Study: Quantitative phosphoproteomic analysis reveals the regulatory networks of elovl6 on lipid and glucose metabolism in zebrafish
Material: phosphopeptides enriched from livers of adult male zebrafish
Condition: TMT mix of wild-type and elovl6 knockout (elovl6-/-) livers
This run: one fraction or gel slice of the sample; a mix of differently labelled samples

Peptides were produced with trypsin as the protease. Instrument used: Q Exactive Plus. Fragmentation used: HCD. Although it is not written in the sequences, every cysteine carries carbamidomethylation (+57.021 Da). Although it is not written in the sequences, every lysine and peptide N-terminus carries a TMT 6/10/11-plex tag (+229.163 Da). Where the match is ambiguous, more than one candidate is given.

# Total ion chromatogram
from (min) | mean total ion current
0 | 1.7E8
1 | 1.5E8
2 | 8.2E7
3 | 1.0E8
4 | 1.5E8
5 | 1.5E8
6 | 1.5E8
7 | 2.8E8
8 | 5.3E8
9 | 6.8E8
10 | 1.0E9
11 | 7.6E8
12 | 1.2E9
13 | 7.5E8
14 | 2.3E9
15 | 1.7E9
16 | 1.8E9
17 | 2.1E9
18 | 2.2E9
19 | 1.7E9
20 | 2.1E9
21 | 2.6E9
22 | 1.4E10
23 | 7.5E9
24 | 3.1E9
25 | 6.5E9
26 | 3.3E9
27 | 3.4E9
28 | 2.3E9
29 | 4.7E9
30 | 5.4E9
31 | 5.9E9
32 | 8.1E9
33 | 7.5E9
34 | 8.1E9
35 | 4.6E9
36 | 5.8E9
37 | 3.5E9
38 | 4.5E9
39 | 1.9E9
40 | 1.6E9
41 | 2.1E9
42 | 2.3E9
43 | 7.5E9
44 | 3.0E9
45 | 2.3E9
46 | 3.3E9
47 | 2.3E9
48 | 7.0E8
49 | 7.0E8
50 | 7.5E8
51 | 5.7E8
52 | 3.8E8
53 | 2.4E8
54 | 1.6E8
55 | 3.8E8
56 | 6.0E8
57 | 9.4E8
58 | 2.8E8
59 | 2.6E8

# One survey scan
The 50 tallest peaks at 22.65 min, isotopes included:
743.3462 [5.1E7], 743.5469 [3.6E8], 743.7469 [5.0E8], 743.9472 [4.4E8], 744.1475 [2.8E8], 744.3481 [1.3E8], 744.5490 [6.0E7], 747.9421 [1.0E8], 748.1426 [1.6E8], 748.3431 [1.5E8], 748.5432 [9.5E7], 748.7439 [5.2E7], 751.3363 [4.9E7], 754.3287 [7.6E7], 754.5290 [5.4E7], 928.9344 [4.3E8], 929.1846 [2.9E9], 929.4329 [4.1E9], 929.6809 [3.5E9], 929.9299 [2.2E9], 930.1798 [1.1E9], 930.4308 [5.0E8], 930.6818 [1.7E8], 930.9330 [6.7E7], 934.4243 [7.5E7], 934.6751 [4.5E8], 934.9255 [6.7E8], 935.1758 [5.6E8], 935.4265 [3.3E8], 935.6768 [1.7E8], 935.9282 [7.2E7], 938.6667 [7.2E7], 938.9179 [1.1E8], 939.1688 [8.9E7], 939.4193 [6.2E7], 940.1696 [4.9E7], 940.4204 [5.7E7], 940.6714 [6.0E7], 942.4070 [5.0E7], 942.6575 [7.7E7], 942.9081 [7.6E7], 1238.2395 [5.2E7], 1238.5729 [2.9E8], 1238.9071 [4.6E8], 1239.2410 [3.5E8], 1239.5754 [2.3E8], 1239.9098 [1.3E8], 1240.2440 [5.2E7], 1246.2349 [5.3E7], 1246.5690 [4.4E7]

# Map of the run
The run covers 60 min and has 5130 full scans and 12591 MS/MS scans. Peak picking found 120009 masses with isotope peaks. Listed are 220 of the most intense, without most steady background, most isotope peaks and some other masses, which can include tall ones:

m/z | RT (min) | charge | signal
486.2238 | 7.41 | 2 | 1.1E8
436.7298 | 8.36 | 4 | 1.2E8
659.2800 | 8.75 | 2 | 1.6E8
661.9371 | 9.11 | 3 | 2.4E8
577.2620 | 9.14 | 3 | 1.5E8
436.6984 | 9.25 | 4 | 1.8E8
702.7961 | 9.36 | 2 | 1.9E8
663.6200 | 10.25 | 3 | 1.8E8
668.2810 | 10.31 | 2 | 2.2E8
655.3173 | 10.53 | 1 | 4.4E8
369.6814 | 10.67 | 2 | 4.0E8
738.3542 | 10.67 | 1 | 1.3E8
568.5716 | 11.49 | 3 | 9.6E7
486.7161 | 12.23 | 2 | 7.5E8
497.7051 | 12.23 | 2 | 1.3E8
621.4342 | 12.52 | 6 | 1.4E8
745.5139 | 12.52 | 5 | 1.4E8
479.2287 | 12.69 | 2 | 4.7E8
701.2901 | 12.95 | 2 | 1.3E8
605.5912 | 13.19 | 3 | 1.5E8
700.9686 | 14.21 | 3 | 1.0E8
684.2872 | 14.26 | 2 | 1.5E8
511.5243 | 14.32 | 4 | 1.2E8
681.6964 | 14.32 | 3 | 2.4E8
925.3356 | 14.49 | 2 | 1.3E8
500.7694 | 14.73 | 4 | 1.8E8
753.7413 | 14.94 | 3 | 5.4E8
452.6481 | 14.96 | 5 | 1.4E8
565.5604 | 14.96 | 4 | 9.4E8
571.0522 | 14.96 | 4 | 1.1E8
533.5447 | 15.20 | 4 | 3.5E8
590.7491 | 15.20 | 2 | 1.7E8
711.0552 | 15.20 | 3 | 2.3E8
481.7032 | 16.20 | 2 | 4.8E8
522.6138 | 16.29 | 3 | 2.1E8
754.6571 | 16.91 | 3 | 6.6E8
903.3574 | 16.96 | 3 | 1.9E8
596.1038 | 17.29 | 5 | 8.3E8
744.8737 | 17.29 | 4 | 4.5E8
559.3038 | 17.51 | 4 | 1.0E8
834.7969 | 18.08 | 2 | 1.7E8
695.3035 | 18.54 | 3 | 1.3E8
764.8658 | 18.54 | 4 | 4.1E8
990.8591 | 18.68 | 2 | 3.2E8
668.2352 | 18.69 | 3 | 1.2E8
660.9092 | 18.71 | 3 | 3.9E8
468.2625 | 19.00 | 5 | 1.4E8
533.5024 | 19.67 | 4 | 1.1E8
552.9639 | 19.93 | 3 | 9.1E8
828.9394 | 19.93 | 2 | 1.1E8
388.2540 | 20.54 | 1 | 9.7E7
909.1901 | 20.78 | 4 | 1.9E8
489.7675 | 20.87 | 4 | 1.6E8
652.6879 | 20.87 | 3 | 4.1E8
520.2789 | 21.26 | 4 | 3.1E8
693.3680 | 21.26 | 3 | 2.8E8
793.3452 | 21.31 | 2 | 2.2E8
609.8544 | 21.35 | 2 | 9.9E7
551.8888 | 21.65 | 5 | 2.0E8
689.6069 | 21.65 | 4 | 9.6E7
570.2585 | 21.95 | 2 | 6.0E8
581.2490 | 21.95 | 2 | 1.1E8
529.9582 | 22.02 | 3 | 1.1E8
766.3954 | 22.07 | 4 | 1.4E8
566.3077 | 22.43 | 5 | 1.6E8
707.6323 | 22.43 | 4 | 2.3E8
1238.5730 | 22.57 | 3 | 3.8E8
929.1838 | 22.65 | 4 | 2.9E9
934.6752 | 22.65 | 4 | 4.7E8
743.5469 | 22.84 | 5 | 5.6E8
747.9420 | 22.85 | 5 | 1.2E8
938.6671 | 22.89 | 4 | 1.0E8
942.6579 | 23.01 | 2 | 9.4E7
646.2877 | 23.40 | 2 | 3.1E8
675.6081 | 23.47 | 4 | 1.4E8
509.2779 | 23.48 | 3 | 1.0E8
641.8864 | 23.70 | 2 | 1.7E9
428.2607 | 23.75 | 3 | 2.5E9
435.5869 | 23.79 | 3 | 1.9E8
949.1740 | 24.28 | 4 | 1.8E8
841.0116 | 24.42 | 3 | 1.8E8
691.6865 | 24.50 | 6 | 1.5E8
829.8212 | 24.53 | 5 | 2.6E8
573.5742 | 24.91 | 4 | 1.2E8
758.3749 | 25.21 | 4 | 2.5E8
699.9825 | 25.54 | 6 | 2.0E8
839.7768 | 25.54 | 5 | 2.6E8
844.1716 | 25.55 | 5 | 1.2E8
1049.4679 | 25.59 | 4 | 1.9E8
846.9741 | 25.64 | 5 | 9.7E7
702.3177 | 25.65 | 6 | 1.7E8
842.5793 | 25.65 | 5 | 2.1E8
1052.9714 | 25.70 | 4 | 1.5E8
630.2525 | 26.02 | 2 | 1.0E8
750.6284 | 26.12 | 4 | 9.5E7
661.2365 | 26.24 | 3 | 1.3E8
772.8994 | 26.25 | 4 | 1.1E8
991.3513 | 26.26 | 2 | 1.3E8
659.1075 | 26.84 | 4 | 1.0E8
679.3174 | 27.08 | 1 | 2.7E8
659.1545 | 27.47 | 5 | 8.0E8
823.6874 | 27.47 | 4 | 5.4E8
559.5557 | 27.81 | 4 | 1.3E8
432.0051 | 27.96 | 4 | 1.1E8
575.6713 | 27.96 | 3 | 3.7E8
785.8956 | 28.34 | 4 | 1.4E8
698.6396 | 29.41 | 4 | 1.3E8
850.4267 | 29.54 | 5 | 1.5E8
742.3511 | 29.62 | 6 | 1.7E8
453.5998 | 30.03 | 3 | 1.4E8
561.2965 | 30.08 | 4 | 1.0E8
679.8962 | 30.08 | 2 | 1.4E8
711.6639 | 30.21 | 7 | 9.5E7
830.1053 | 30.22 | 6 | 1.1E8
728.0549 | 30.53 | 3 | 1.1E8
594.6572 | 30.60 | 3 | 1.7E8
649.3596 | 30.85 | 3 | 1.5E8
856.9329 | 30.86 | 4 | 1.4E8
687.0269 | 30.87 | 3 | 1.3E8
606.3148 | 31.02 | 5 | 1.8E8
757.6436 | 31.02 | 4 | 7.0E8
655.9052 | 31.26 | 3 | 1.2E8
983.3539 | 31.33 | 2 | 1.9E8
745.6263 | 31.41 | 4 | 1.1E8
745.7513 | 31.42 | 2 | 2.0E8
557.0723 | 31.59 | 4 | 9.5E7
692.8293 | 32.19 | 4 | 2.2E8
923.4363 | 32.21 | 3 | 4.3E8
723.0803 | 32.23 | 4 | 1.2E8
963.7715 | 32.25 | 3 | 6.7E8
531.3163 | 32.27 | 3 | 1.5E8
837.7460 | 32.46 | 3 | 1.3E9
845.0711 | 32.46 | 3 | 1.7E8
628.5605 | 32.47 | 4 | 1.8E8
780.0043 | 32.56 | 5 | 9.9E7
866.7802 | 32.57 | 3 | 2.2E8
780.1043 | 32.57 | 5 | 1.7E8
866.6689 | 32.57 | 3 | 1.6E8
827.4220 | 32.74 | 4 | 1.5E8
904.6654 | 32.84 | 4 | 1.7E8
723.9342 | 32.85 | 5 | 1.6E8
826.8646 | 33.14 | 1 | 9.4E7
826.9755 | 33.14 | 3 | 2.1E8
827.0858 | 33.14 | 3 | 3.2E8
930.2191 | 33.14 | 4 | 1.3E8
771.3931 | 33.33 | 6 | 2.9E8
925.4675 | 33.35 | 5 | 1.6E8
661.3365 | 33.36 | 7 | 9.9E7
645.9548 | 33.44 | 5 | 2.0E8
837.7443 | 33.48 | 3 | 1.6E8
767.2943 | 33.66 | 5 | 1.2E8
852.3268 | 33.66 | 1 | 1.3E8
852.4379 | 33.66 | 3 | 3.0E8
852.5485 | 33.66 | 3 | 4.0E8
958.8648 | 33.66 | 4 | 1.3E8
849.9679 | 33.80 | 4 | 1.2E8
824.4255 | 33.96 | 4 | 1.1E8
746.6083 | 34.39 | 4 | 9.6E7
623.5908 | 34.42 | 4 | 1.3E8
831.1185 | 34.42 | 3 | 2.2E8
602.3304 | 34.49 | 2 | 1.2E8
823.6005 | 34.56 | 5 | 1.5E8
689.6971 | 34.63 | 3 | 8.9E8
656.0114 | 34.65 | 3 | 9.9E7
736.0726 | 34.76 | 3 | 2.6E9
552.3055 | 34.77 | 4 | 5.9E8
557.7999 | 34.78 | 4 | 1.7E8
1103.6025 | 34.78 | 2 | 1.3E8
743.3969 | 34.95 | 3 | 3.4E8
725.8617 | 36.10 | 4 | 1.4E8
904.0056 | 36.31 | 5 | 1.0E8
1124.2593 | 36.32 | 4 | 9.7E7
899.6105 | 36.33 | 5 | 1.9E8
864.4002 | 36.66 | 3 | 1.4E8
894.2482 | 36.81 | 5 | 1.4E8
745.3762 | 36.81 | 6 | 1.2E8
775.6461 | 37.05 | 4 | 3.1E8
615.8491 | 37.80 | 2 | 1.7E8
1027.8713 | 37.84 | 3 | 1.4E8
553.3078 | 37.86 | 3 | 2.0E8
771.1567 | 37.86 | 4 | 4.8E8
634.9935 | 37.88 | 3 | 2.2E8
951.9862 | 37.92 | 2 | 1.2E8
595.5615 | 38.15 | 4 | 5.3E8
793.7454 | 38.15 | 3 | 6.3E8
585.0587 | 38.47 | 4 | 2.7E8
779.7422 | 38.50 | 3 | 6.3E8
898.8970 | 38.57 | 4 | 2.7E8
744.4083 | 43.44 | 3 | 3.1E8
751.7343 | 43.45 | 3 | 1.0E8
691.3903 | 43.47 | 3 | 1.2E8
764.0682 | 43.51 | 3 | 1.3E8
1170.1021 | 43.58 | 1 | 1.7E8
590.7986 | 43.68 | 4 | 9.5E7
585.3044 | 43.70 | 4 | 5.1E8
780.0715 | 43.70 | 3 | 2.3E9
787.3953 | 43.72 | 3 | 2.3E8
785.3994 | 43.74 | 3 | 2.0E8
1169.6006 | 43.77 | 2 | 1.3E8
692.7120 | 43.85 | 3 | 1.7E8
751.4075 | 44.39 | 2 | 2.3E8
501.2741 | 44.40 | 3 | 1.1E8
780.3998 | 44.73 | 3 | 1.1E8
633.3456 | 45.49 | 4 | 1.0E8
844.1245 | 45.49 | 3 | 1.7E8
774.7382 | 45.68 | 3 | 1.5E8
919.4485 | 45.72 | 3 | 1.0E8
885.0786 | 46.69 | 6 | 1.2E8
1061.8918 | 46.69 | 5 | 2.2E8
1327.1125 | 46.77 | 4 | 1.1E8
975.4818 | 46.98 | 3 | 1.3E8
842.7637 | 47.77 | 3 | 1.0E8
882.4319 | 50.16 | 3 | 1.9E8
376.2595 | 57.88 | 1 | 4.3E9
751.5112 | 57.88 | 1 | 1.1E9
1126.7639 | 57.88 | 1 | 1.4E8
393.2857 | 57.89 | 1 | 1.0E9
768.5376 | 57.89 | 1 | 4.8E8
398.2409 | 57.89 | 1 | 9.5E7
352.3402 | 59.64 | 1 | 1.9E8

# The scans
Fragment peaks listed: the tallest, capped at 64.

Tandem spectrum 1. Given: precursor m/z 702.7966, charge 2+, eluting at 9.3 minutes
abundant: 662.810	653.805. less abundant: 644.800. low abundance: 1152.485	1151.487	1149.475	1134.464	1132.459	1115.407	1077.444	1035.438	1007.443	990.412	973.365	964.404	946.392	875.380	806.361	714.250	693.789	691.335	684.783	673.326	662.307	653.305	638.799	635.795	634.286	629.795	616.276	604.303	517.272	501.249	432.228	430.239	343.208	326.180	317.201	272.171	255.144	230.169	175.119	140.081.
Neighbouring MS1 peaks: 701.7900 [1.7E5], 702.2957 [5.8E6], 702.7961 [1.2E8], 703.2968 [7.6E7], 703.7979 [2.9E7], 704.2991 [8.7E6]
Candidate peptides:
1. SDS[+79.9663]DSSSSAPR, very high
Source protein: Choline/ethanolaminephosphotransferase 1 (cept1a, B8JLM0)
Peak labels:
- 175.119: y1
- 230.169: intact tag
- 255.144: y2-NH3
- 272.171: y2
- 317.201: b1
- 326.180: y3-NH3
- 343.208: y3
- 430.239: y4
- 432.228: b2
- 501.249: b3-H3PO4
- 517.272: y5
- 604.303: y6
- 616.276: b4-H3PO4
- 653.805: precursor-H3PO4(2+)
- 673.326: y7-H2O
- 691.335: y7
- 693.789: precursor-H2O(2+)
- 714.250: b4
- 806.361: y8
- 875.380: y9-H3PO4
- 964.404: b8-H3PO4
- 973.365: y9
- 990.412: y10-H3PO4
- 1035.438: b9-H3PO4
- 1115.407: b9-H2O

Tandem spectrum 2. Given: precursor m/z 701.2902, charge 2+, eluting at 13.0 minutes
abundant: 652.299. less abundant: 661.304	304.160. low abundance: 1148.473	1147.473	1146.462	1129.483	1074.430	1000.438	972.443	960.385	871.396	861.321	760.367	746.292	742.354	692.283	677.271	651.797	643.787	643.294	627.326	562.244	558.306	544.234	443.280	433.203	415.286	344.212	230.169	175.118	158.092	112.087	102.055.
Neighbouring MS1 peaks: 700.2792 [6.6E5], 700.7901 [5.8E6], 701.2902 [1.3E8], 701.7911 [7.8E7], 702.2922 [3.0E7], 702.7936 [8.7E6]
Candidate peptides:
1. NVDS[+79.9663]DEEER, very high
Source protein: Protein SDA1 homolog (sdad1, Q6NV26)
Peak labels:
- 102.055: imm. E
- 112.087: imm. R-NH3
- 158.092: y1-NH3
- 175.118: y1
- 230.169: intact tag
- 304.160: y2
- 344.212: b1
- 415.286: a2
- 433.203: y3
- 443.280: b2
- 544.234: y4-H2O
- 558.306: b3
- 562.244: y4
- 627.326: b4-H3PO4
- 652.299: precursor-H3PO4(2+)
- 677.271: y5
- 692.283: precursor-H2O(2+)
- 742.354: b5-H3PO4
- 746.292: y6-H3PO4
- 861.321: y7-H3PO4
- 871.396: b6-H3PO4
- 960.385: y8-H3PO4
- 1000.438: b7-H3PO4
- 1129.483: b8-H3PO4

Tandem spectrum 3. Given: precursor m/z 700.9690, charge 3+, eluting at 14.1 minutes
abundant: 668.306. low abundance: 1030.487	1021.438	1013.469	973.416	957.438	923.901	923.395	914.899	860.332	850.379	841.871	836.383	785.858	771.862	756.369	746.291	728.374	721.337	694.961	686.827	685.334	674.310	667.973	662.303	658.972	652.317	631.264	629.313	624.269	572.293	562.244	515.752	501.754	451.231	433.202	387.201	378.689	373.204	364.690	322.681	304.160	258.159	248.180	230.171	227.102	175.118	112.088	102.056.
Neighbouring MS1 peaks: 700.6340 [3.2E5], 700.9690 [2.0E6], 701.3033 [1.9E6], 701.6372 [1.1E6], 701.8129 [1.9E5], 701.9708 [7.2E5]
Candidate peptides:
1. EREEQEINDS[+79.9663]EEER, very high
Source protein: Heterogeneous nuclear ribonucleoproteins C1/C2 isoform X1 (hnrnpc, A0AB32TXW0)
Peak labels:
- 102.056: imm. E
- 112.088: imm. R-NH3
- 175.118: y1
- 230.171: intact tag
- 258.159: b2(2+)
- 304.160: y2
- 322.681: b3(2+)
- 378.689: b4-NH3(2+)
- 387.201: b4(2+)
- 433.202: y3
- 451.231: b5(2+)
- 515.752: b6(2+)
- 562.244: y4
- 572.293: b7(2+)
- 629.313: b8(2+)
- 631.264: y5-H3PO4
- 668.306: precursor-H3PO4(3+)
- 686.827: b9(2+)
- 694.961: precursor-H2O(3+)
- 721.337: b10-H3PO4(2+)
- 746.291: y6-H3PO4
- 756.369: b4-NH3
- 785.858: b11-H3PO4(2+)
- 850.379: b12-H3PO4(2+)
- 860.332: y7-H3PO4
- 914.899: b13-H3PO4(2+)
- 973.416: y8-H3PO4
- 1013.469: b6-NH3
- 1030.487: b6

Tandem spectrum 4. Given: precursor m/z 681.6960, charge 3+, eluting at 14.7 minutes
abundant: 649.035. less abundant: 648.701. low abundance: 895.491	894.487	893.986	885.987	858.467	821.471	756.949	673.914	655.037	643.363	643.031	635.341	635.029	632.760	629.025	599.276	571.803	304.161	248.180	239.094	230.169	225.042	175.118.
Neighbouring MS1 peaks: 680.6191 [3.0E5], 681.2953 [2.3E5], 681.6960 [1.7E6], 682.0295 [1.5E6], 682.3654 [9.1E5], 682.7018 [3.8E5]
Candidate peptides:
1. SKEGKEPS[+79.9663]EER, very high
Source protein: Pre-mRNA 3'-end-processing factor FIP1 (fip1l1, Q5XJD3)
Peak labels:
- 175.118: y1
- 230.169: intact tag
- 304.161: y2
- 571.803: y8-H3PO4(2+)
- 599.276: y5-H3PO4
- 649.035: precursor-H3PO4(3+)
- 673.914: b6(2+)
- 756.949: b8-H3PO4(2+)
- 821.471: b9-H3PO4(2+)
- 885.987: b10-H3PO4(2+)

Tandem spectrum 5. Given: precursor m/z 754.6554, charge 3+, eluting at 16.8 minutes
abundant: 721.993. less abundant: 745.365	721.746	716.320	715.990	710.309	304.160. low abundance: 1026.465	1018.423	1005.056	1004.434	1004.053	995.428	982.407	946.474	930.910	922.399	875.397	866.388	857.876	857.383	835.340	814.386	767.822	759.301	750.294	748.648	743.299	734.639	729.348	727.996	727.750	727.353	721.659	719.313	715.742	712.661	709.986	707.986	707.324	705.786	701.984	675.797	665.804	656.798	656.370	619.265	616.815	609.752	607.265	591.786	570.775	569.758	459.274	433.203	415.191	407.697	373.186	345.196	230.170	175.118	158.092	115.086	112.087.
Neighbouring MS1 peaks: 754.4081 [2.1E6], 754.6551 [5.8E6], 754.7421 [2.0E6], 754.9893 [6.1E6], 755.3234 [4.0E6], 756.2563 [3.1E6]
Candidate peptides:
1. DREDS[+79.9663]PDRFSEADEER, very high
Source protein: Clathrin interactor 1a (clint1a, Q6DRL7)
Peak labels:
- 112.087: imm. R-NH3
- 158.092: y1-NH3
- 175.118: y1
- 230.170: intact tag
- 304.160: y2
- 345.196: b1
- 373.186: b4(2+)
- 407.697: b5-H3PO4(2+)
- 415.191: y3-H2O
- 433.203: y3
- 569.758: y9(2+)
- 591.786: b8-H3PO4(2+)
- 619.265: y5
- 675.797: y11(2+)
- 710.309: y12-H3PO4(2+)
- 721.993: precursor-H3PO4(3+)
- 727.353: b4-H2O
- 745.365: b4
- 748.648: precursor-H2O(3+)
- 750.294: y12-H2O(2+)
- 759.301: y12(2+)
- 767.822: y13-H3PO4(2+)
- 814.386: b5-H3PO4
- 835.340: y7
- 866.388: b13-H3PO4(2+)
- 930.910: b14-H3PO4(2+)
- 982.407: y8
- 995.428: b15-H3PO4(2+)
- 1026.465: b7-H3PO4

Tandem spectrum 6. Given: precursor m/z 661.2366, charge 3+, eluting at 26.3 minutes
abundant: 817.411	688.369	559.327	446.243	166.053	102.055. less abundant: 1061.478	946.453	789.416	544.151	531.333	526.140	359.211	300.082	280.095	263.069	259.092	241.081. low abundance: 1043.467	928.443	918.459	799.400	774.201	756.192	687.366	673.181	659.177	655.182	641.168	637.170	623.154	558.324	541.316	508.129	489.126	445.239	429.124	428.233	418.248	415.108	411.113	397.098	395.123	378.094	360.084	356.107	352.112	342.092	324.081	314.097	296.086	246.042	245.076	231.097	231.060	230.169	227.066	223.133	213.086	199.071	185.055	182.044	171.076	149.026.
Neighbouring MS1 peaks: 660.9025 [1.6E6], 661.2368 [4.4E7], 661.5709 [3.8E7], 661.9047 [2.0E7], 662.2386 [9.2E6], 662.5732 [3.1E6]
Candidate peptides:
1. ESLEEEDDS[+79.9663]DEDNM[+15.9949], very high
Source protein: Proteasome subunit alpha type (psma3, Q4V918)
Peak labels:
- 102.055: imm. E
- 166.053: y1
- 227.066: int. ED-H2O
- 230.169: intact tag
- 231.060: int. DD
- 231.097: int. EE-CO
- 241.081: int. EE-H2O
- 245.076: int. ED
- 259.092: int. EE
- 263.069: y2-NH3
- 280.095: y2
- 359.211: b1
- 378.094: y3-NH3
- 395.123: y3
- 418.248: a2
- 428.233: b2-H2O
- 446.243: b2
- 531.333: a3
- 541.316: b3-H2O
- 559.327: b3
- 688.369: b4
- 789.416: a5
- 799.400: b5-H2O
- 817.411: b5
- 918.459: a6
- 928.443: b6-H2O
- 946.453: b6
- 1043.467: b7-H2O
- 1061.478: b7

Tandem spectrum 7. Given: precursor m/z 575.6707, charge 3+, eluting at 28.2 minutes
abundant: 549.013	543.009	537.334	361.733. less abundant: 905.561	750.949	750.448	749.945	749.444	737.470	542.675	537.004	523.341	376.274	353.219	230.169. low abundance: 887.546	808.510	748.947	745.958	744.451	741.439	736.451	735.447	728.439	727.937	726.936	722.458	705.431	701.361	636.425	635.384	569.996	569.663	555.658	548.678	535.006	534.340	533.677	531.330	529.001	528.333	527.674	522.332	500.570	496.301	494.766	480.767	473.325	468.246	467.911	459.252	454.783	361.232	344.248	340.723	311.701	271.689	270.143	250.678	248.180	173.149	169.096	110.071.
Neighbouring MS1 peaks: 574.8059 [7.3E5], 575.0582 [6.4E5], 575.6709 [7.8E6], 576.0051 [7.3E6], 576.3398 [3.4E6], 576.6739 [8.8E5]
Candidate peptides:
1. RRPT[+79.9663]PATLFK, very high
Source protein: Protein phosphatase 1 regulatory subunit 1B (ppp1r1b, E7F7T1)
Peak labels:
- 169.096: int. PA
- 230.169: intact tag
- 270.143: int. PAT
- 271.689: b2(2+)
- 311.701: b3-NH3(2+)
- 361.733: b4-H3PO4(2+)
- 376.274: y1
- 459.252: b5(2+)
- 494.766: b6(2+)
- 496.301: b7-H3PO4(2+)
- 523.341: y2
- 543.009: precursor-H3PO4(3+)
- 569.663: precursor-H2O(3+)
- 569.996: precursor-NH3(3+)
- 636.425: y3
- 722.458: b4-H3PO4
- 737.470: y4
- 808.510: y5
- 887.546: y6-H2O
- 905.561: y6

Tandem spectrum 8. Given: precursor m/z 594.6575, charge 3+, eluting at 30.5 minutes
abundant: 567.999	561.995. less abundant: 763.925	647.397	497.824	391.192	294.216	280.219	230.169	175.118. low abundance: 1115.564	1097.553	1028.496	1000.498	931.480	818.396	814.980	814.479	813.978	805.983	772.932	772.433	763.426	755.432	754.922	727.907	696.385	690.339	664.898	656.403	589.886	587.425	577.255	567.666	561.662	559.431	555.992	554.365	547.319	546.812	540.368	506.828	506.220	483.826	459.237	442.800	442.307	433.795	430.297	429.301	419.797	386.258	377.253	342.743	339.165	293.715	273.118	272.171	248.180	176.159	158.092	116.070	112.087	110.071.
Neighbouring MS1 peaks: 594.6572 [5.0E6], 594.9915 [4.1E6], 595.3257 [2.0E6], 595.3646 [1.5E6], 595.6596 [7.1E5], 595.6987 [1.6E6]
Candidate peptides:
1. KPS[+79.9663]LQIADTDR, very high
Source protein: Phospholipid phosphatase 2 (plpp2a, E7F890)
Peak labels:
- 112.087: imm. R-NH3
- 158.092: y1-NH3
- 175.118: y1
- 230.169: intact tag
- 273.118: y2-NH3
- 294.216: b1(2+)
- 342.743: b2(2+)
- 377.253: b3-H3PO4(2+)
- 391.192: y3
- 433.795: b4-H3PO4(2+)
- 497.824: b5-H3PO4(2+)
- 506.220: y4
- 546.812: b5(2+)
- 547.319: b5(2+) iso1
- 554.365: b6-H3PO4(2+)
- 559.431: a1
- 561.995: precursor-H3PO4(3+)
- 577.255: y5
- 587.425: b1
- 589.886: b7-H3PO4(2+)
- 647.397: b8-H3PO4(2+)
- 690.339: y6
- 696.385: b8(2+)
- 755.432: b10-H3PO4(2+)
- 818.396: y7
- 931.480: y8
- 1000.498: y9-H3PO4
- 1097.553: y10-H3PO4

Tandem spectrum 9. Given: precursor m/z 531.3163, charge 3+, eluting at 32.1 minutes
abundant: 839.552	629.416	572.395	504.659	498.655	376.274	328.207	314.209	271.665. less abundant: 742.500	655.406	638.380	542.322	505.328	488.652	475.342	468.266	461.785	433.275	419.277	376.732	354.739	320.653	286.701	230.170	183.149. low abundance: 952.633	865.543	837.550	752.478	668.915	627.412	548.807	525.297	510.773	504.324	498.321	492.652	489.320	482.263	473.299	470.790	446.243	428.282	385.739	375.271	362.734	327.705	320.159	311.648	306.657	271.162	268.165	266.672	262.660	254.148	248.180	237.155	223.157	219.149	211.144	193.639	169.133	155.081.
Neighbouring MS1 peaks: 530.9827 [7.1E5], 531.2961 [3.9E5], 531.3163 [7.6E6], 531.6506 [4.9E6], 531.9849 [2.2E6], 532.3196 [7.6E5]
Candidate peptides:
1. RSS[+79.9663]LPIGPVK, very high
Source protein: DENN domain-containing protein 4C isoform X1 (dennd4c, A0A8M2BE44)
Peak labels:
- 155.081: int. GP
- 183.149: int. LP-CO
- 193.639: b1(2+)
- 211.144: int. LP
- 230.170: intact tag
- 237.155: b2(2+)
- 254.148: int. GPV
- 268.165: int. PIG
- 271.665: b3-H3PO4(2+)
- 286.701: y3(2+)
- 311.648: b3-H2O(2+)
- 320.653: b3(2+)
- 328.207: b4-H3PO4(2+)
- 376.274: y1
- 376.732: b5-H3PO4(2+)
- 433.275: b6-H3PO4(2+)
- 461.785: b7-H3PO4(2+)
- 473.299: b2
- 475.342: y2
- 482.263: b6(2+)
- 498.655: precursor-H3PO4(3+)
- 510.773: b7(2+)
- 542.322: b3-H3PO4
- 572.395: y3
- 629.416: y4
- 655.406: b4-H3PO4
- 742.500: y5
- 839.552: y6
- 865.543: b6-H3PO4
- 952.633: y7

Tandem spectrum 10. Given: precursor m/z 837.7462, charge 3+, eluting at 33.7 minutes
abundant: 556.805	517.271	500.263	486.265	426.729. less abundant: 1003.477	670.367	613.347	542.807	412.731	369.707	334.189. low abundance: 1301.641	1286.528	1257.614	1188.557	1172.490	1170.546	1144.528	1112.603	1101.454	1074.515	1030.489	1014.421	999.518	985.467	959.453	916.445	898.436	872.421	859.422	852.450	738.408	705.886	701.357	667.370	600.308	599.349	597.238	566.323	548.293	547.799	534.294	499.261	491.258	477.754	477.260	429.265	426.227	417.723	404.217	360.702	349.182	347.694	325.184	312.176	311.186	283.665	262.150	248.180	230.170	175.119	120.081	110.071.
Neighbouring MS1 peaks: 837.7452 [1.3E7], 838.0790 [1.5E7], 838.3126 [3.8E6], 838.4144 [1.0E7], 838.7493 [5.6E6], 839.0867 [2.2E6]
Candidate peptides:
1. GAAHTANFLLNASGGTTT[+79.9663]PASSR, high
Source protein: ATP-citrate synthase isoform X1 (aclya, A0AC58ILN4)
Peak labels:
- 110.071: imm. H
- 120.081: imm. F
- 175.119: y1
- 230.170: intact tag
- 262.150: y2
- 283.665: b4(2+)
- 325.184: b5-H2O(2+)
- 334.189: b5(2+)
- 349.182: y3
- 360.702: b6-H2O(2+)
- 369.707: b6(2+)
- 417.723: b7-H2O(2+)
- 426.729: b7(2+)
- 429.265: b3
- 491.258: b8-H2O(2+)
- 499.261: y5-H2O
- 500.263: b8(2+)
- 517.271: y5
- 547.799: b9-H2O(2+)
- 548.293: b9-NH3(2+)
- 556.805: b9(2+)
- 566.323: b4
- 600.308: y6-H3PO4
- 613.347: b10(2+)
- 667.370: b5
- 670.367: b11(2+)
- 701.357: y7-H3PO4
- 705.886: b12(2+)
- 738.408: b6
- 852.450: b7
- 859.422: y9-H3PO4
- 916.445: y10-H3PO4
- 999.518: b8
- 1003.477: y11-H3PO4
- 1014.421: y10
- 1074.515: y12-H3PO4
- 1101.454: y11
- 1112.603: b9
- 1172.490: y12
- 1188.557: y13-H3PO4
- 1286.528: y13
- 1301.641: y14-H3PO4

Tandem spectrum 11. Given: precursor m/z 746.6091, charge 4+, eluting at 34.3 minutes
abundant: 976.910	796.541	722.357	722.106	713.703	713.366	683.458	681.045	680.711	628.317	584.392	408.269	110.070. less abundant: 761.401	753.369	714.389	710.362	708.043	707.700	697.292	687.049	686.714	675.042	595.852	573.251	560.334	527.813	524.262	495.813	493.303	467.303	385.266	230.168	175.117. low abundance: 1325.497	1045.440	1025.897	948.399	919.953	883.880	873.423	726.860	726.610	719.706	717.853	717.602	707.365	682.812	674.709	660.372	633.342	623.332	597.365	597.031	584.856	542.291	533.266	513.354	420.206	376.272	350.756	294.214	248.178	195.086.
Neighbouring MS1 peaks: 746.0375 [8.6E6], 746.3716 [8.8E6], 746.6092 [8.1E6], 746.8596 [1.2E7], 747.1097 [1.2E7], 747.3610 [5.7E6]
Candidate peptides:
1. LGLAVIHGEAESDMADGRHS[+79.9663]PPCVR, very high
Source protein: Phosphoribosyl pyrophosphate synthase-associated protein 1 isoform X1 (prpsap1, A0AC58IL06)
Peak labels:
- 110.070: imm. H
- 175.117: y1
- 195.086: int. HG
- 230.168: intact tag
- 467.303: b7(2+)
- 495.813: b8(2+)
- 513.354: b3
- 524.262: y9-H3PO4(2+)
- 560.334: b9(2+)
- 573.251: y9(2+)
- 584.392: b4
- 595.852: b10(2+)
- 628.317: y5
- 660.372: b11(2+)
- 682.812: y12-H3PO4(2+)
- 683.458: b5
- 722.106: precursor-H3PO4(4+)
- 722.357: precursor-H3PO4(4+) iso1
- 761.401: b13(2+)
- 796.541: b6
- 883.880: y16-H3PO4(2+)
- 919.953: b16(2+)
- 948.399: y17-H3PO4(2+)
- 976.910: y18-H3PO4(2+)
- 1025.897: y18(2+)
- 1045.440: y19-H3PO4(2+)

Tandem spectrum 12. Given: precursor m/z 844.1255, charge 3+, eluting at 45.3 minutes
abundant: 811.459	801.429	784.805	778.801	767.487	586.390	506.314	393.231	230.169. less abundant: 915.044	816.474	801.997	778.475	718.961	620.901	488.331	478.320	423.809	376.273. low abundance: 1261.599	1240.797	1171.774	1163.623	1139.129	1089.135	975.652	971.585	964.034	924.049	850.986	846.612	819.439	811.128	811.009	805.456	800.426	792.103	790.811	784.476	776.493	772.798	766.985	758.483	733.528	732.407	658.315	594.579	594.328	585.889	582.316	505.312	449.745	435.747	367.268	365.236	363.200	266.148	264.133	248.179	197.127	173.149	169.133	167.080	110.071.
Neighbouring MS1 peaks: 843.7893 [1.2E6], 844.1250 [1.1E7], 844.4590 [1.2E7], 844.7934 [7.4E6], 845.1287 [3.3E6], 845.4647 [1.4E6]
Candidate peptides:
1. YIPES[+79.9663]PPVS[+79.9663]PVELKK, very high
Source protein: cyclin-dependent kinase (cdk11b, A0A8M3BC62)
Peak labels:
- 169.133: int. PV-CO
- 197.127: int. PV
- 230.169: intact tag
- 365.236: a1
- 367.268: y2(2+)
- 376.273: y1
- 393.231: b1
- 423.809: y3(2+)
- 478.320: a2
- 488.331: y4(2+)
- 506.314: b2
- 586.390: y6(2+)
- 620.901: y7-H3PO4(2+)
- 718.961: y9-H3PO4(2+)
- 732.407: b4
- 733.528: y2
- 767.487: y10-H3PO4(2+)
- 801.429: b5-H3PO4
- 811.459: precursor-H3PO4(3+)
- 816.474: y10(2+)
- 846.612: y3
- 850.986: y11-H3PO4(2+)
- 964.034: y13-H3PO4(2+)
- 975.652: y4
- 1171.774: y6
- 1240.797: y7-H3PO4
- 1261.599: b9-H3PO4

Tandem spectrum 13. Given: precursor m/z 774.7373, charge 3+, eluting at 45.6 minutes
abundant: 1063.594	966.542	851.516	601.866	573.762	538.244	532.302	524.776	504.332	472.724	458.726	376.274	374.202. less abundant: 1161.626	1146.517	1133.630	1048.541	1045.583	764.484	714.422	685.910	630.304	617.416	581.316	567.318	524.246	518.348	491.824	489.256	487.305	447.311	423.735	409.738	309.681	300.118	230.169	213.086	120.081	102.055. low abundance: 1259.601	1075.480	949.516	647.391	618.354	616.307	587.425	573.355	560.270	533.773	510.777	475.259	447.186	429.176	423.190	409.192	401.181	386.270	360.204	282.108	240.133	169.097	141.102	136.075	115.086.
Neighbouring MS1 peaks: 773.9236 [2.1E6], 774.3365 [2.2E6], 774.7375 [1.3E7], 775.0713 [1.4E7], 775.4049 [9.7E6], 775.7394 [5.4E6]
Candidate peptides:
1. RYS[+79.9663]EVMALPDSFIQK, very high
Source protein: Pyruvate kinase (pklr, Q7SXK3)
Peak labels:
- 102.055: imm. E
- 120.081: imm. F
- 136.075: imm. Y
- 213.086: int. PD
- 230.169: intact tag
- 282.108: int. PDS-H2O
- 300.118: int. PDS
- 309.681: b3-H3PO4(2+)
- 374.202: b4-H3PO4(2+)
- 376.274: y1
- 386.270: b1
- 423.190: b4(2+)
- 423.735: b5-H3PO4(2+)
- 447.186: int. PDSF
- 472.724: b5(2+)
- 475.259: y6-NH3(2+)
- 487.305: y2-NH3
- 489.256: b6-H3PO4(2+)
- 504.332: y2
- 524.776: b7-H3PO4(2+)
- 532.302: y7(2+)
- 538.244: b6(2+)
- 560.270: int. PDSFI
- 573.762: b7(2+)
- 581.316: b8-H3PO4(2+)
- 617.416: y3
- 618.354: b3-H3PO4
- 630.304: b8(2+)
- 764.484: y4
- 851.516: y5
- 949.516: y6-NH3
- 966.542: y6
- 1045.583: y7-H2O
- 1048.541: b7-H3PO4
- 1063.594: y7
- 1075.480: b6
- 1146.517: b7
- 1161.626: b8-H3PO4
- 1259.601: b8

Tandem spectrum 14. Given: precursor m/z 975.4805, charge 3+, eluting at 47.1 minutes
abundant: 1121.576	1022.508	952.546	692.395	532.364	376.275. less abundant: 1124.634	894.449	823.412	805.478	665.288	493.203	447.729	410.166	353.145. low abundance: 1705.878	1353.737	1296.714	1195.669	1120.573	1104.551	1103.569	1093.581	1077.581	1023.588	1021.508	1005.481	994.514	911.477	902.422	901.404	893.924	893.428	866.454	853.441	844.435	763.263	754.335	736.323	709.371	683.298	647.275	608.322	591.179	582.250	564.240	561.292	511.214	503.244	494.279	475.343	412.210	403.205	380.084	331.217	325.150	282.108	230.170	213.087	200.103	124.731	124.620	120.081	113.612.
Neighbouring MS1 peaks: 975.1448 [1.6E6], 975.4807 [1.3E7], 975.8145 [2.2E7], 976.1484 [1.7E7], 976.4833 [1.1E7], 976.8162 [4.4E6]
Candidate peptides:
1. TYNTNAQVPDS[+79.9663]AGTATAFLCGVK, very high
Source protein: Alkaline phosphatase (alpl, F1Q5B5)
Peak labels:
- 120.081: imm. F
- 200.103: int. AQ
- 213.087: int. PD
- 230.170: intact tag
- 331.217: b1
- 376.275: y1
- 380.084: int. PDS[+79.9663]
- 475.343: y2
- 493.203: int. YNTN
- 494.279: b2
- 532.364: y3
- 608.322: b3
- 692.395: y4
- 709.371: b4
- 805.478: y5
- 823.412: b5
- 853.441: y15-H3PO4(2+)
- 866.454: a6
- 893.428: y15-H2O(2+)
- 893.924: y15-NH3(2+)
- 894.449: b6
- 902.422: y15(2+)
- 952.546: y6
- 994.514: a7
- 1005.481: b7-NH3
- 1022.508: b7
- 1023.588: y7
- 1093.581: a8
- 1103.569: b8-H2O
- 1104.551: b8-NH3
- 1121.576: b8
- 1124.634: y8
- 1195.669: y9
- 1296.714: y10
- 1353.737: y11
- 1705.878: y15-H3PO4

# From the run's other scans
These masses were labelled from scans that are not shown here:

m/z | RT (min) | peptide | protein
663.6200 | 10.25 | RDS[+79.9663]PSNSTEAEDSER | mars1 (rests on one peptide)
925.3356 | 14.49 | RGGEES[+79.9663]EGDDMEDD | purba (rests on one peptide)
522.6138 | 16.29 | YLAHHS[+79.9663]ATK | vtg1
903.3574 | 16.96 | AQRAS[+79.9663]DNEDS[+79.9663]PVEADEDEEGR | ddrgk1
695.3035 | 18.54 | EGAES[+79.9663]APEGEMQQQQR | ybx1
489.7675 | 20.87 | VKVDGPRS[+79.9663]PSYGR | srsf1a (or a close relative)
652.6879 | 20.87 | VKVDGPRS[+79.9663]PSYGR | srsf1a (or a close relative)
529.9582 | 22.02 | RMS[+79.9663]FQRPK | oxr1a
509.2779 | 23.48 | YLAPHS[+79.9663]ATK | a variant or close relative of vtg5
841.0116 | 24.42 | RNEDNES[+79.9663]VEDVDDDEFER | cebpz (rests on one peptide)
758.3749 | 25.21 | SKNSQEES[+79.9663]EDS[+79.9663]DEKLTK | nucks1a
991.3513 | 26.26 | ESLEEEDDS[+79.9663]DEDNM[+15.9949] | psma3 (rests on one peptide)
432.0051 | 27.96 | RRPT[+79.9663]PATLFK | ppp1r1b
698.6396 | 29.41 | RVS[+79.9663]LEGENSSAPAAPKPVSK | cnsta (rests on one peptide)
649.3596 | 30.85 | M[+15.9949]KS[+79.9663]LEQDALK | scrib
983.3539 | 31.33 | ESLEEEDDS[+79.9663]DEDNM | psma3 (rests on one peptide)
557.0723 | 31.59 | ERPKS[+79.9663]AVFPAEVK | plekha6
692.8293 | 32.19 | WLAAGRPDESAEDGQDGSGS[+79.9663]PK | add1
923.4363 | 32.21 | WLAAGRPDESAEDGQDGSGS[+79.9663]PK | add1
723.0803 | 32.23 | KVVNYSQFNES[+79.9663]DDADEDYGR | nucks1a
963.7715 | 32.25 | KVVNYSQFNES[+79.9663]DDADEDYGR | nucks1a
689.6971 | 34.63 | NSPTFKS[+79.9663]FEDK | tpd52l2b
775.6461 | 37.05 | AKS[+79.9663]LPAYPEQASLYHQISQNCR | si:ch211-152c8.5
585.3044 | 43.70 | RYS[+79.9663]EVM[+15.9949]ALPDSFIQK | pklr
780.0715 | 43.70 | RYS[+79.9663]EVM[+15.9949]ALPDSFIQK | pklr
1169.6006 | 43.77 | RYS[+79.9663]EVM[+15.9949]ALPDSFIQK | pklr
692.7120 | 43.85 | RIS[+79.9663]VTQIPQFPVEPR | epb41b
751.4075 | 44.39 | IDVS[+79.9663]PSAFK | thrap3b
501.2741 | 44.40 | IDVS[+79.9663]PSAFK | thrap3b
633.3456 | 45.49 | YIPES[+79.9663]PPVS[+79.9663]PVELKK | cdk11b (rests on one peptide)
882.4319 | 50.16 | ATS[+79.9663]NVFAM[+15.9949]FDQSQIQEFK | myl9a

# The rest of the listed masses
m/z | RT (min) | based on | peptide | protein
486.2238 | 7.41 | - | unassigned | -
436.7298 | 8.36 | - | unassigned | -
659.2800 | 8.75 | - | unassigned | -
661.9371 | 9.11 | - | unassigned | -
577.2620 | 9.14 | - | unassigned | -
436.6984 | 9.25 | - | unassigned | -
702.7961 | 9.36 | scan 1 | SDS[+79.9663]DSSSSAPR | cept1a
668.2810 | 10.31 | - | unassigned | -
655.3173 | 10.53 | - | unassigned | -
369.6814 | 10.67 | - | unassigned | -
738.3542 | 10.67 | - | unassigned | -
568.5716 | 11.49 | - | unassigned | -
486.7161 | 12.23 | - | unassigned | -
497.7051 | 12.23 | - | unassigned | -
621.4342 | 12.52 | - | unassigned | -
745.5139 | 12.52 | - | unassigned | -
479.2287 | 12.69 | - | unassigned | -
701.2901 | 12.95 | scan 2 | NVDS[+79.9663]DEEER | sdad1
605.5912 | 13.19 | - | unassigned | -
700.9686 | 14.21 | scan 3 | EREEQEINDS[+79.9663]EEER | hnrnpc
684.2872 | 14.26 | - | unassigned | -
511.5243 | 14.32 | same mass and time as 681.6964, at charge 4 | SKEGKEPS[+79.9663]EER | fip1l1
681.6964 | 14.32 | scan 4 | SKEGKEPS[+79.9663]EER | fip1l1
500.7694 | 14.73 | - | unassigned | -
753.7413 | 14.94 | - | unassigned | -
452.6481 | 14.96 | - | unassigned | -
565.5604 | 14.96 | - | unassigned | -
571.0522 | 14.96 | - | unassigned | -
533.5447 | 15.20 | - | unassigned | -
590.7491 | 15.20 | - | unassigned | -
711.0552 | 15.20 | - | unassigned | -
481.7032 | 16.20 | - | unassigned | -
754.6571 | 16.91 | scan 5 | DREDS[+79.9663]PDRFSEADEER | clint1a
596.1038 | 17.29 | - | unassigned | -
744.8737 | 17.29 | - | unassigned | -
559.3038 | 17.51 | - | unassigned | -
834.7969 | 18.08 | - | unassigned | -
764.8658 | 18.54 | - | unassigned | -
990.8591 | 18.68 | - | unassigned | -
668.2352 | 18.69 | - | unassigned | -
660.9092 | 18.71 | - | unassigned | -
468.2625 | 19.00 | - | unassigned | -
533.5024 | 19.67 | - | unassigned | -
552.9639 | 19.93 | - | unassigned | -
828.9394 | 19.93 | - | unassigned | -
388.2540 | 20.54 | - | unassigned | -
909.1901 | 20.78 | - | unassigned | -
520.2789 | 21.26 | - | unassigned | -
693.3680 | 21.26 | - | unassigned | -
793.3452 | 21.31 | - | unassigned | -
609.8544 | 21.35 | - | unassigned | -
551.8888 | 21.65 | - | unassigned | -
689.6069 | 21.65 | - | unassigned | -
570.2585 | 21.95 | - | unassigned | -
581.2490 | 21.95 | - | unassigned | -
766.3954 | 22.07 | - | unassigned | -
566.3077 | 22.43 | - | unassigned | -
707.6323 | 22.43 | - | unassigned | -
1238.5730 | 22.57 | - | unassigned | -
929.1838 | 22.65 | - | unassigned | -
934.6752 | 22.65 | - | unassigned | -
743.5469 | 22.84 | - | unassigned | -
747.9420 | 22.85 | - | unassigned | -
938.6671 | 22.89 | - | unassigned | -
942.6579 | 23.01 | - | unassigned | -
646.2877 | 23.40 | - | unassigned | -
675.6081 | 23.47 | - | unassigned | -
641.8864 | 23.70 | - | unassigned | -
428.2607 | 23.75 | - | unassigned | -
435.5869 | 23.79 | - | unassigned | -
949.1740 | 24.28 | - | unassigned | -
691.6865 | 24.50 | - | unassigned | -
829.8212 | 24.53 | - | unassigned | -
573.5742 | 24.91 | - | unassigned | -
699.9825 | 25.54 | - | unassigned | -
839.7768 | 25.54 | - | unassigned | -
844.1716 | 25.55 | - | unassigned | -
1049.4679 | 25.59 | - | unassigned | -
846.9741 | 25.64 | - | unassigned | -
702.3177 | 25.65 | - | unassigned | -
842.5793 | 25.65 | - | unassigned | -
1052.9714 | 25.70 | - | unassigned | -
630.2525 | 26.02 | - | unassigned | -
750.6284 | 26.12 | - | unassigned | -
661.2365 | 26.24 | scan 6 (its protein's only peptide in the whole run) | ESLEEEDDS[+79.9663]DEDNM[+15.9949] | psma3 (rests on one peptide)
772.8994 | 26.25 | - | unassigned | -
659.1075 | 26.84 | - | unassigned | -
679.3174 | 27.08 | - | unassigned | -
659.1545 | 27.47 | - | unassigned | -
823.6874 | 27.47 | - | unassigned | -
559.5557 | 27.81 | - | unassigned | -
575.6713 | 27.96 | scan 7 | RRPT[+79.9663]PATLFK | ppp1r1b
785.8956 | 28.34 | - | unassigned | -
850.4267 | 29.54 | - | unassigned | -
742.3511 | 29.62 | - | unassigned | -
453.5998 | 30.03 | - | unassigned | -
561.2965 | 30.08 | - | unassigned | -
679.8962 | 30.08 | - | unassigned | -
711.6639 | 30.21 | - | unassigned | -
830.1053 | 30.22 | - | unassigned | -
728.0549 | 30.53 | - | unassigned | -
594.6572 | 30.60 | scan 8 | KPS[+79.9663]LQIADTDR | plpp2a
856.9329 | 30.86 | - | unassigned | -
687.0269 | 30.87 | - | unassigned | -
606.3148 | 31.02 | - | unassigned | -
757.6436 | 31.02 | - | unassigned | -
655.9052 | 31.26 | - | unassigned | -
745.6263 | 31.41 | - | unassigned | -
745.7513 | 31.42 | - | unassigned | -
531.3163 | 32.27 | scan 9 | RSS[+79.9663]LPIGPVK | dennd4c
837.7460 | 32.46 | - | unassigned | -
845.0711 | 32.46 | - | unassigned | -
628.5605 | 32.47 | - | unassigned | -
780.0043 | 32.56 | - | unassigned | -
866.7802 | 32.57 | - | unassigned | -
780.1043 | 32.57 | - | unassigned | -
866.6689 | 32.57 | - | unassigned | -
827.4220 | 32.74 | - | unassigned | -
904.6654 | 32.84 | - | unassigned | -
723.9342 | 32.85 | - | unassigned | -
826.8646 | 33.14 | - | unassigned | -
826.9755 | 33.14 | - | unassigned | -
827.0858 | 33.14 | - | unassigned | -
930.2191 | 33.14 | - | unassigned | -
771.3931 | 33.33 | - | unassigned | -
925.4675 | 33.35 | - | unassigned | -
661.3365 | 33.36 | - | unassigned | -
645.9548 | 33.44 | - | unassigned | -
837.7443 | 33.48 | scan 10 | GAAHTANFLLNASGGTTT[+79.9663]PASSR | aclya
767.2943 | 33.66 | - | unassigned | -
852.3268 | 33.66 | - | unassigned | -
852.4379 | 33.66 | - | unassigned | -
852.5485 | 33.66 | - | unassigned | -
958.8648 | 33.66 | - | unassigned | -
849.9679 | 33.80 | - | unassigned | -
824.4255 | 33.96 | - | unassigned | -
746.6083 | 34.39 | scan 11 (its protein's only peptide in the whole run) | LGLAVIHGEAESDMADGRHS[+79.9663]PPCVR | prpsap1 (rests on one peptide)
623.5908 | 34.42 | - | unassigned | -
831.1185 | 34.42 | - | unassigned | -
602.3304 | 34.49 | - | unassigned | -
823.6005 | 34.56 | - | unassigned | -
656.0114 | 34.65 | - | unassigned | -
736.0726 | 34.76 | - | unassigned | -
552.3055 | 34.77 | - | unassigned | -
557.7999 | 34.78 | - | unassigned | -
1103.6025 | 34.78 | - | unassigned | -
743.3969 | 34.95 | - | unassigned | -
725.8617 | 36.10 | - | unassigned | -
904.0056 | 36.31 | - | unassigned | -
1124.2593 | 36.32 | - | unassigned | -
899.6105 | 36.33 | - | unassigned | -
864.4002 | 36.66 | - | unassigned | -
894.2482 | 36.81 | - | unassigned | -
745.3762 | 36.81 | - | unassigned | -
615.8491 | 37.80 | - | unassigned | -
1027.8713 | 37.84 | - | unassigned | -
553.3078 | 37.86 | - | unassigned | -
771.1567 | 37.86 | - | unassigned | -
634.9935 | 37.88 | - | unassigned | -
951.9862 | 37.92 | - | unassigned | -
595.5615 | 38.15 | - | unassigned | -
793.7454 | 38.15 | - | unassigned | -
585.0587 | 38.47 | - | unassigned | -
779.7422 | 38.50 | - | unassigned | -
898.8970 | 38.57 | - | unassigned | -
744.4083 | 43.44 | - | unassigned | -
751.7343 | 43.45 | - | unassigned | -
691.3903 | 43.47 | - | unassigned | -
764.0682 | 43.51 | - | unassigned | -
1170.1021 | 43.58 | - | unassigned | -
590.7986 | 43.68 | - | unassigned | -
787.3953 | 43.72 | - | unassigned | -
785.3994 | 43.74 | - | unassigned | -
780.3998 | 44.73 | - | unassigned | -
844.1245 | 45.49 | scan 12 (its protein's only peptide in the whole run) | YIPES[+79.9663]PPVS[+79.9663]PVELKK | cdk11b (rests on one peptide)
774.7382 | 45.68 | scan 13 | RYS[+79.9663]EVMALPDSFIQK | pklr
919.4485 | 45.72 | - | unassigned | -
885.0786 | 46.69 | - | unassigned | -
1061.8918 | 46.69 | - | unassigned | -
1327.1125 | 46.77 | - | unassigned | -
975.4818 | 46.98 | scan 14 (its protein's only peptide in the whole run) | TYNTNAQVPDS[+79.9663]AGTATAFLCGVK | alpl (rests on one peptide)
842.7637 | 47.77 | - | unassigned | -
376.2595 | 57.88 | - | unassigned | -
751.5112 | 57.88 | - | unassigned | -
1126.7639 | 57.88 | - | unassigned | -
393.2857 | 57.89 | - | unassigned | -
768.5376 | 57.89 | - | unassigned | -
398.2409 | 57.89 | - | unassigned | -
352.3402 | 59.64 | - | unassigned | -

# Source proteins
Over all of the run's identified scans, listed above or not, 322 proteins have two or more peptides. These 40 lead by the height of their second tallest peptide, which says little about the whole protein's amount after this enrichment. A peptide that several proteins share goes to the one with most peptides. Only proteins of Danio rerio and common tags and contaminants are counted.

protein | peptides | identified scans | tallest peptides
Nuclear casein kinase and cyclin-dependent kinase substrate 1 (nucks1a, Q66I37) | 5 | 18 | 6.7E8 2.5E8 1.5E7
Clathrin interactor 1a (clint1a, Q6DRL7) | 4 | 12 | 6.6E8 8.7E7 0
Protein 4.1b isoform X1 (epb41b, A0AC58HFH4) | 6 | 11 | 1.7E8 7.4E7 3.2E6
Protein phosphatase 1 regulatory subunit 1B (ppp1r1b, E7F7T1) | 2 | 7 | 3.7E8 7.2E7
Alpha-adducin (add1, A0A8M9PQG8) | 3 | 7 | 2.2E8 6.1E7 0
Uncharacterized protein si:ch211-195b21.5 (si:ch211-195b21.5, A0A8M1QKS5) | 3 | 6 | 5.9E7 5.9E7 4.0E6
Pleckstrin homology domain-containing family A member 6 isoform X1 (plekha6, A0AC58GSS8) | 8 | 17 | 9.5E7 5.8E7 1.4E7
Tight junction protein 3 (tjp3, A0A8M2BHQ8) | 4 | 6 | 5.6E7 4.6E7 0
Cordon-bleu protein-like 1b (cobll1b, A0A8M6Z2T6) | 6 | 8 | 4.4E7 4.3E7 2.2E6
BCL2 associated agonist of cell death b isoform X1 (badb, A0AC58G053) | 3 | 7 | 3.8E7 3.1E7 1.7E6
Caveolae-associated protein 1b (cavin1b, A6NA21) | 2 | 3 | 3.6E7 2.5E7
Pyruvate kinase (pklr, Q7SXK3) | 3 | 54 | 2.3E9 2.4E7 1.1E7
acetyl-CoA carboxylase (acaca, A0A8M9PK80) | 7 | 10 | 4.6E7 2.3E7 2.0E6
Splicing factor 3B subunit 1 (sf3b1, F1QQZ1) | 5 | 8 | 2.5E7 2.2E7 2.1E6
RalBP1-associated Eps domain-containing protein 1 isoform X1 (reps1, A0A8M2B7S1) | 5 | 7 | 8.8E7 2.0E7 0
Serine/arginine-rich splicing factor 1A (srsf1a, Q7SXP4) (or a close relative) | 2 | 7 | 1.6E8 1.9E7
Y-box-binding protein 1 (ybx1, B5DE31) | 4 | 10 | 1.3E8 1.8E7 5.9E6
AKT1 substrate 1 (proline-rich) (akt1s1, E7EY34) | 3 | 6 | 1.9E7 1.8E7 1.4E7
Vitellogenin 5 precursor (vtg5, A0A8M1N6R0) | 3 | 6 | 1.0E8 1.7E7 4.5E5
Formin-binding protein 4 (fnbp4, F1QGN0) | 3 | 5 | 2.2E7 1.7E7 3.8E6
Interferon regulatory factor 2-binding protein 2-B (irf2bp2b, Q7T2G1) | 5 | 12 | 3.5E7 1.6E7 1.2E7
UV radiation resistance-associated gene (uvrag, E7EY87) | 2 | 3 | 1.6E7 1.4E7
Protein IWS1 homolog isoform X1 (iws1, A0A8M1RRH3) | 8 | 9 | 2.4E7 1.3E7 4.7E6
Tpd52 like 2b isoform X1 (tpd52l2b, A0A8M9PWB5) | 2 | 5 | 8.9E8 1.3E7
Elongin-A (eloa, Q803L4) | 2 | 2 | 1.5E7 1.3E7
Zinc finger CCCH domain-containing protein 18 (zc3h18, Q1LUE5) | 4 | 10 | 3.4E7 1.2E7 1.6E6
Splicing factor, arginine/serine-rich 19 isoform X1 (scaf1, A0A8M2BBI6) | 4 | 7 | 1.3E7 1.2E7 0
Myotubularin-related protein 12 isoform X1 (mtmr12, A0ACD6B7K6) | 2 | 3 | 1.5E7 1.2E7
Thyroid hormone receptor-associated protein 3b isoform X1 (thrap3b, A0AB32TCL0) | 8 | 14 | 2.3E8 1.1E7 4.0E6
Intersectin-2b isoform X1 (itsn2b, A0A8M2B5Q5) | 3 | 4 | 4.6E7 1.1E7 3.0E6
Serine/threonine-protein kinase SIK3 homolog (zgc:66101, Q6NSM8) | 5 | 8 | 1.1E7 1.0E7 8.7E6
Pre-mRNA 3'-end-processing factor FIP1 (fip1l1, Q5XJD3) | 5 | 7 | 2.4E8 1.0E7 4.2E6
Histone-lysine N-methyltransferase SETD1B-A (setd1ba, Q1LY77) | 2 | 3 | 1.9E7 1.0E7
Rho guanine nucleotide exchange factor 7b isoform X2 (arhgef7b, A0A8M9Q952) | 3 | 4 | 1.6E7 9.2E6 5.0E6
182 kDa tankyrase-1-binding protein (tnks1bp1, G1EIL6) | 3 | 4 | 1.8E7 9.1E6 0
Inner nuclear membrane protein Man1 (lemd3, Q5TZH9) | 2 | 5 | 1.1E7 9.0E6
Kinectin 1 (ktn1, E7F049) | 2 | 3 | 1.2E7 8.9E6
Fructose-bisphosphate aldolase B (aldob, Q8JH71) | 7 | 20 | 3.4E7 8.3E6 8.1E6
MAP7 domain-containing protein 3 (map7d3, A0A8M1QLL1) | 7 | 9 | 1.5E7 8.3E6 0
Forkhead box protein O1-A (foxo1a, A3RK74) | 2 | 4 | 1.2E7 8.2E6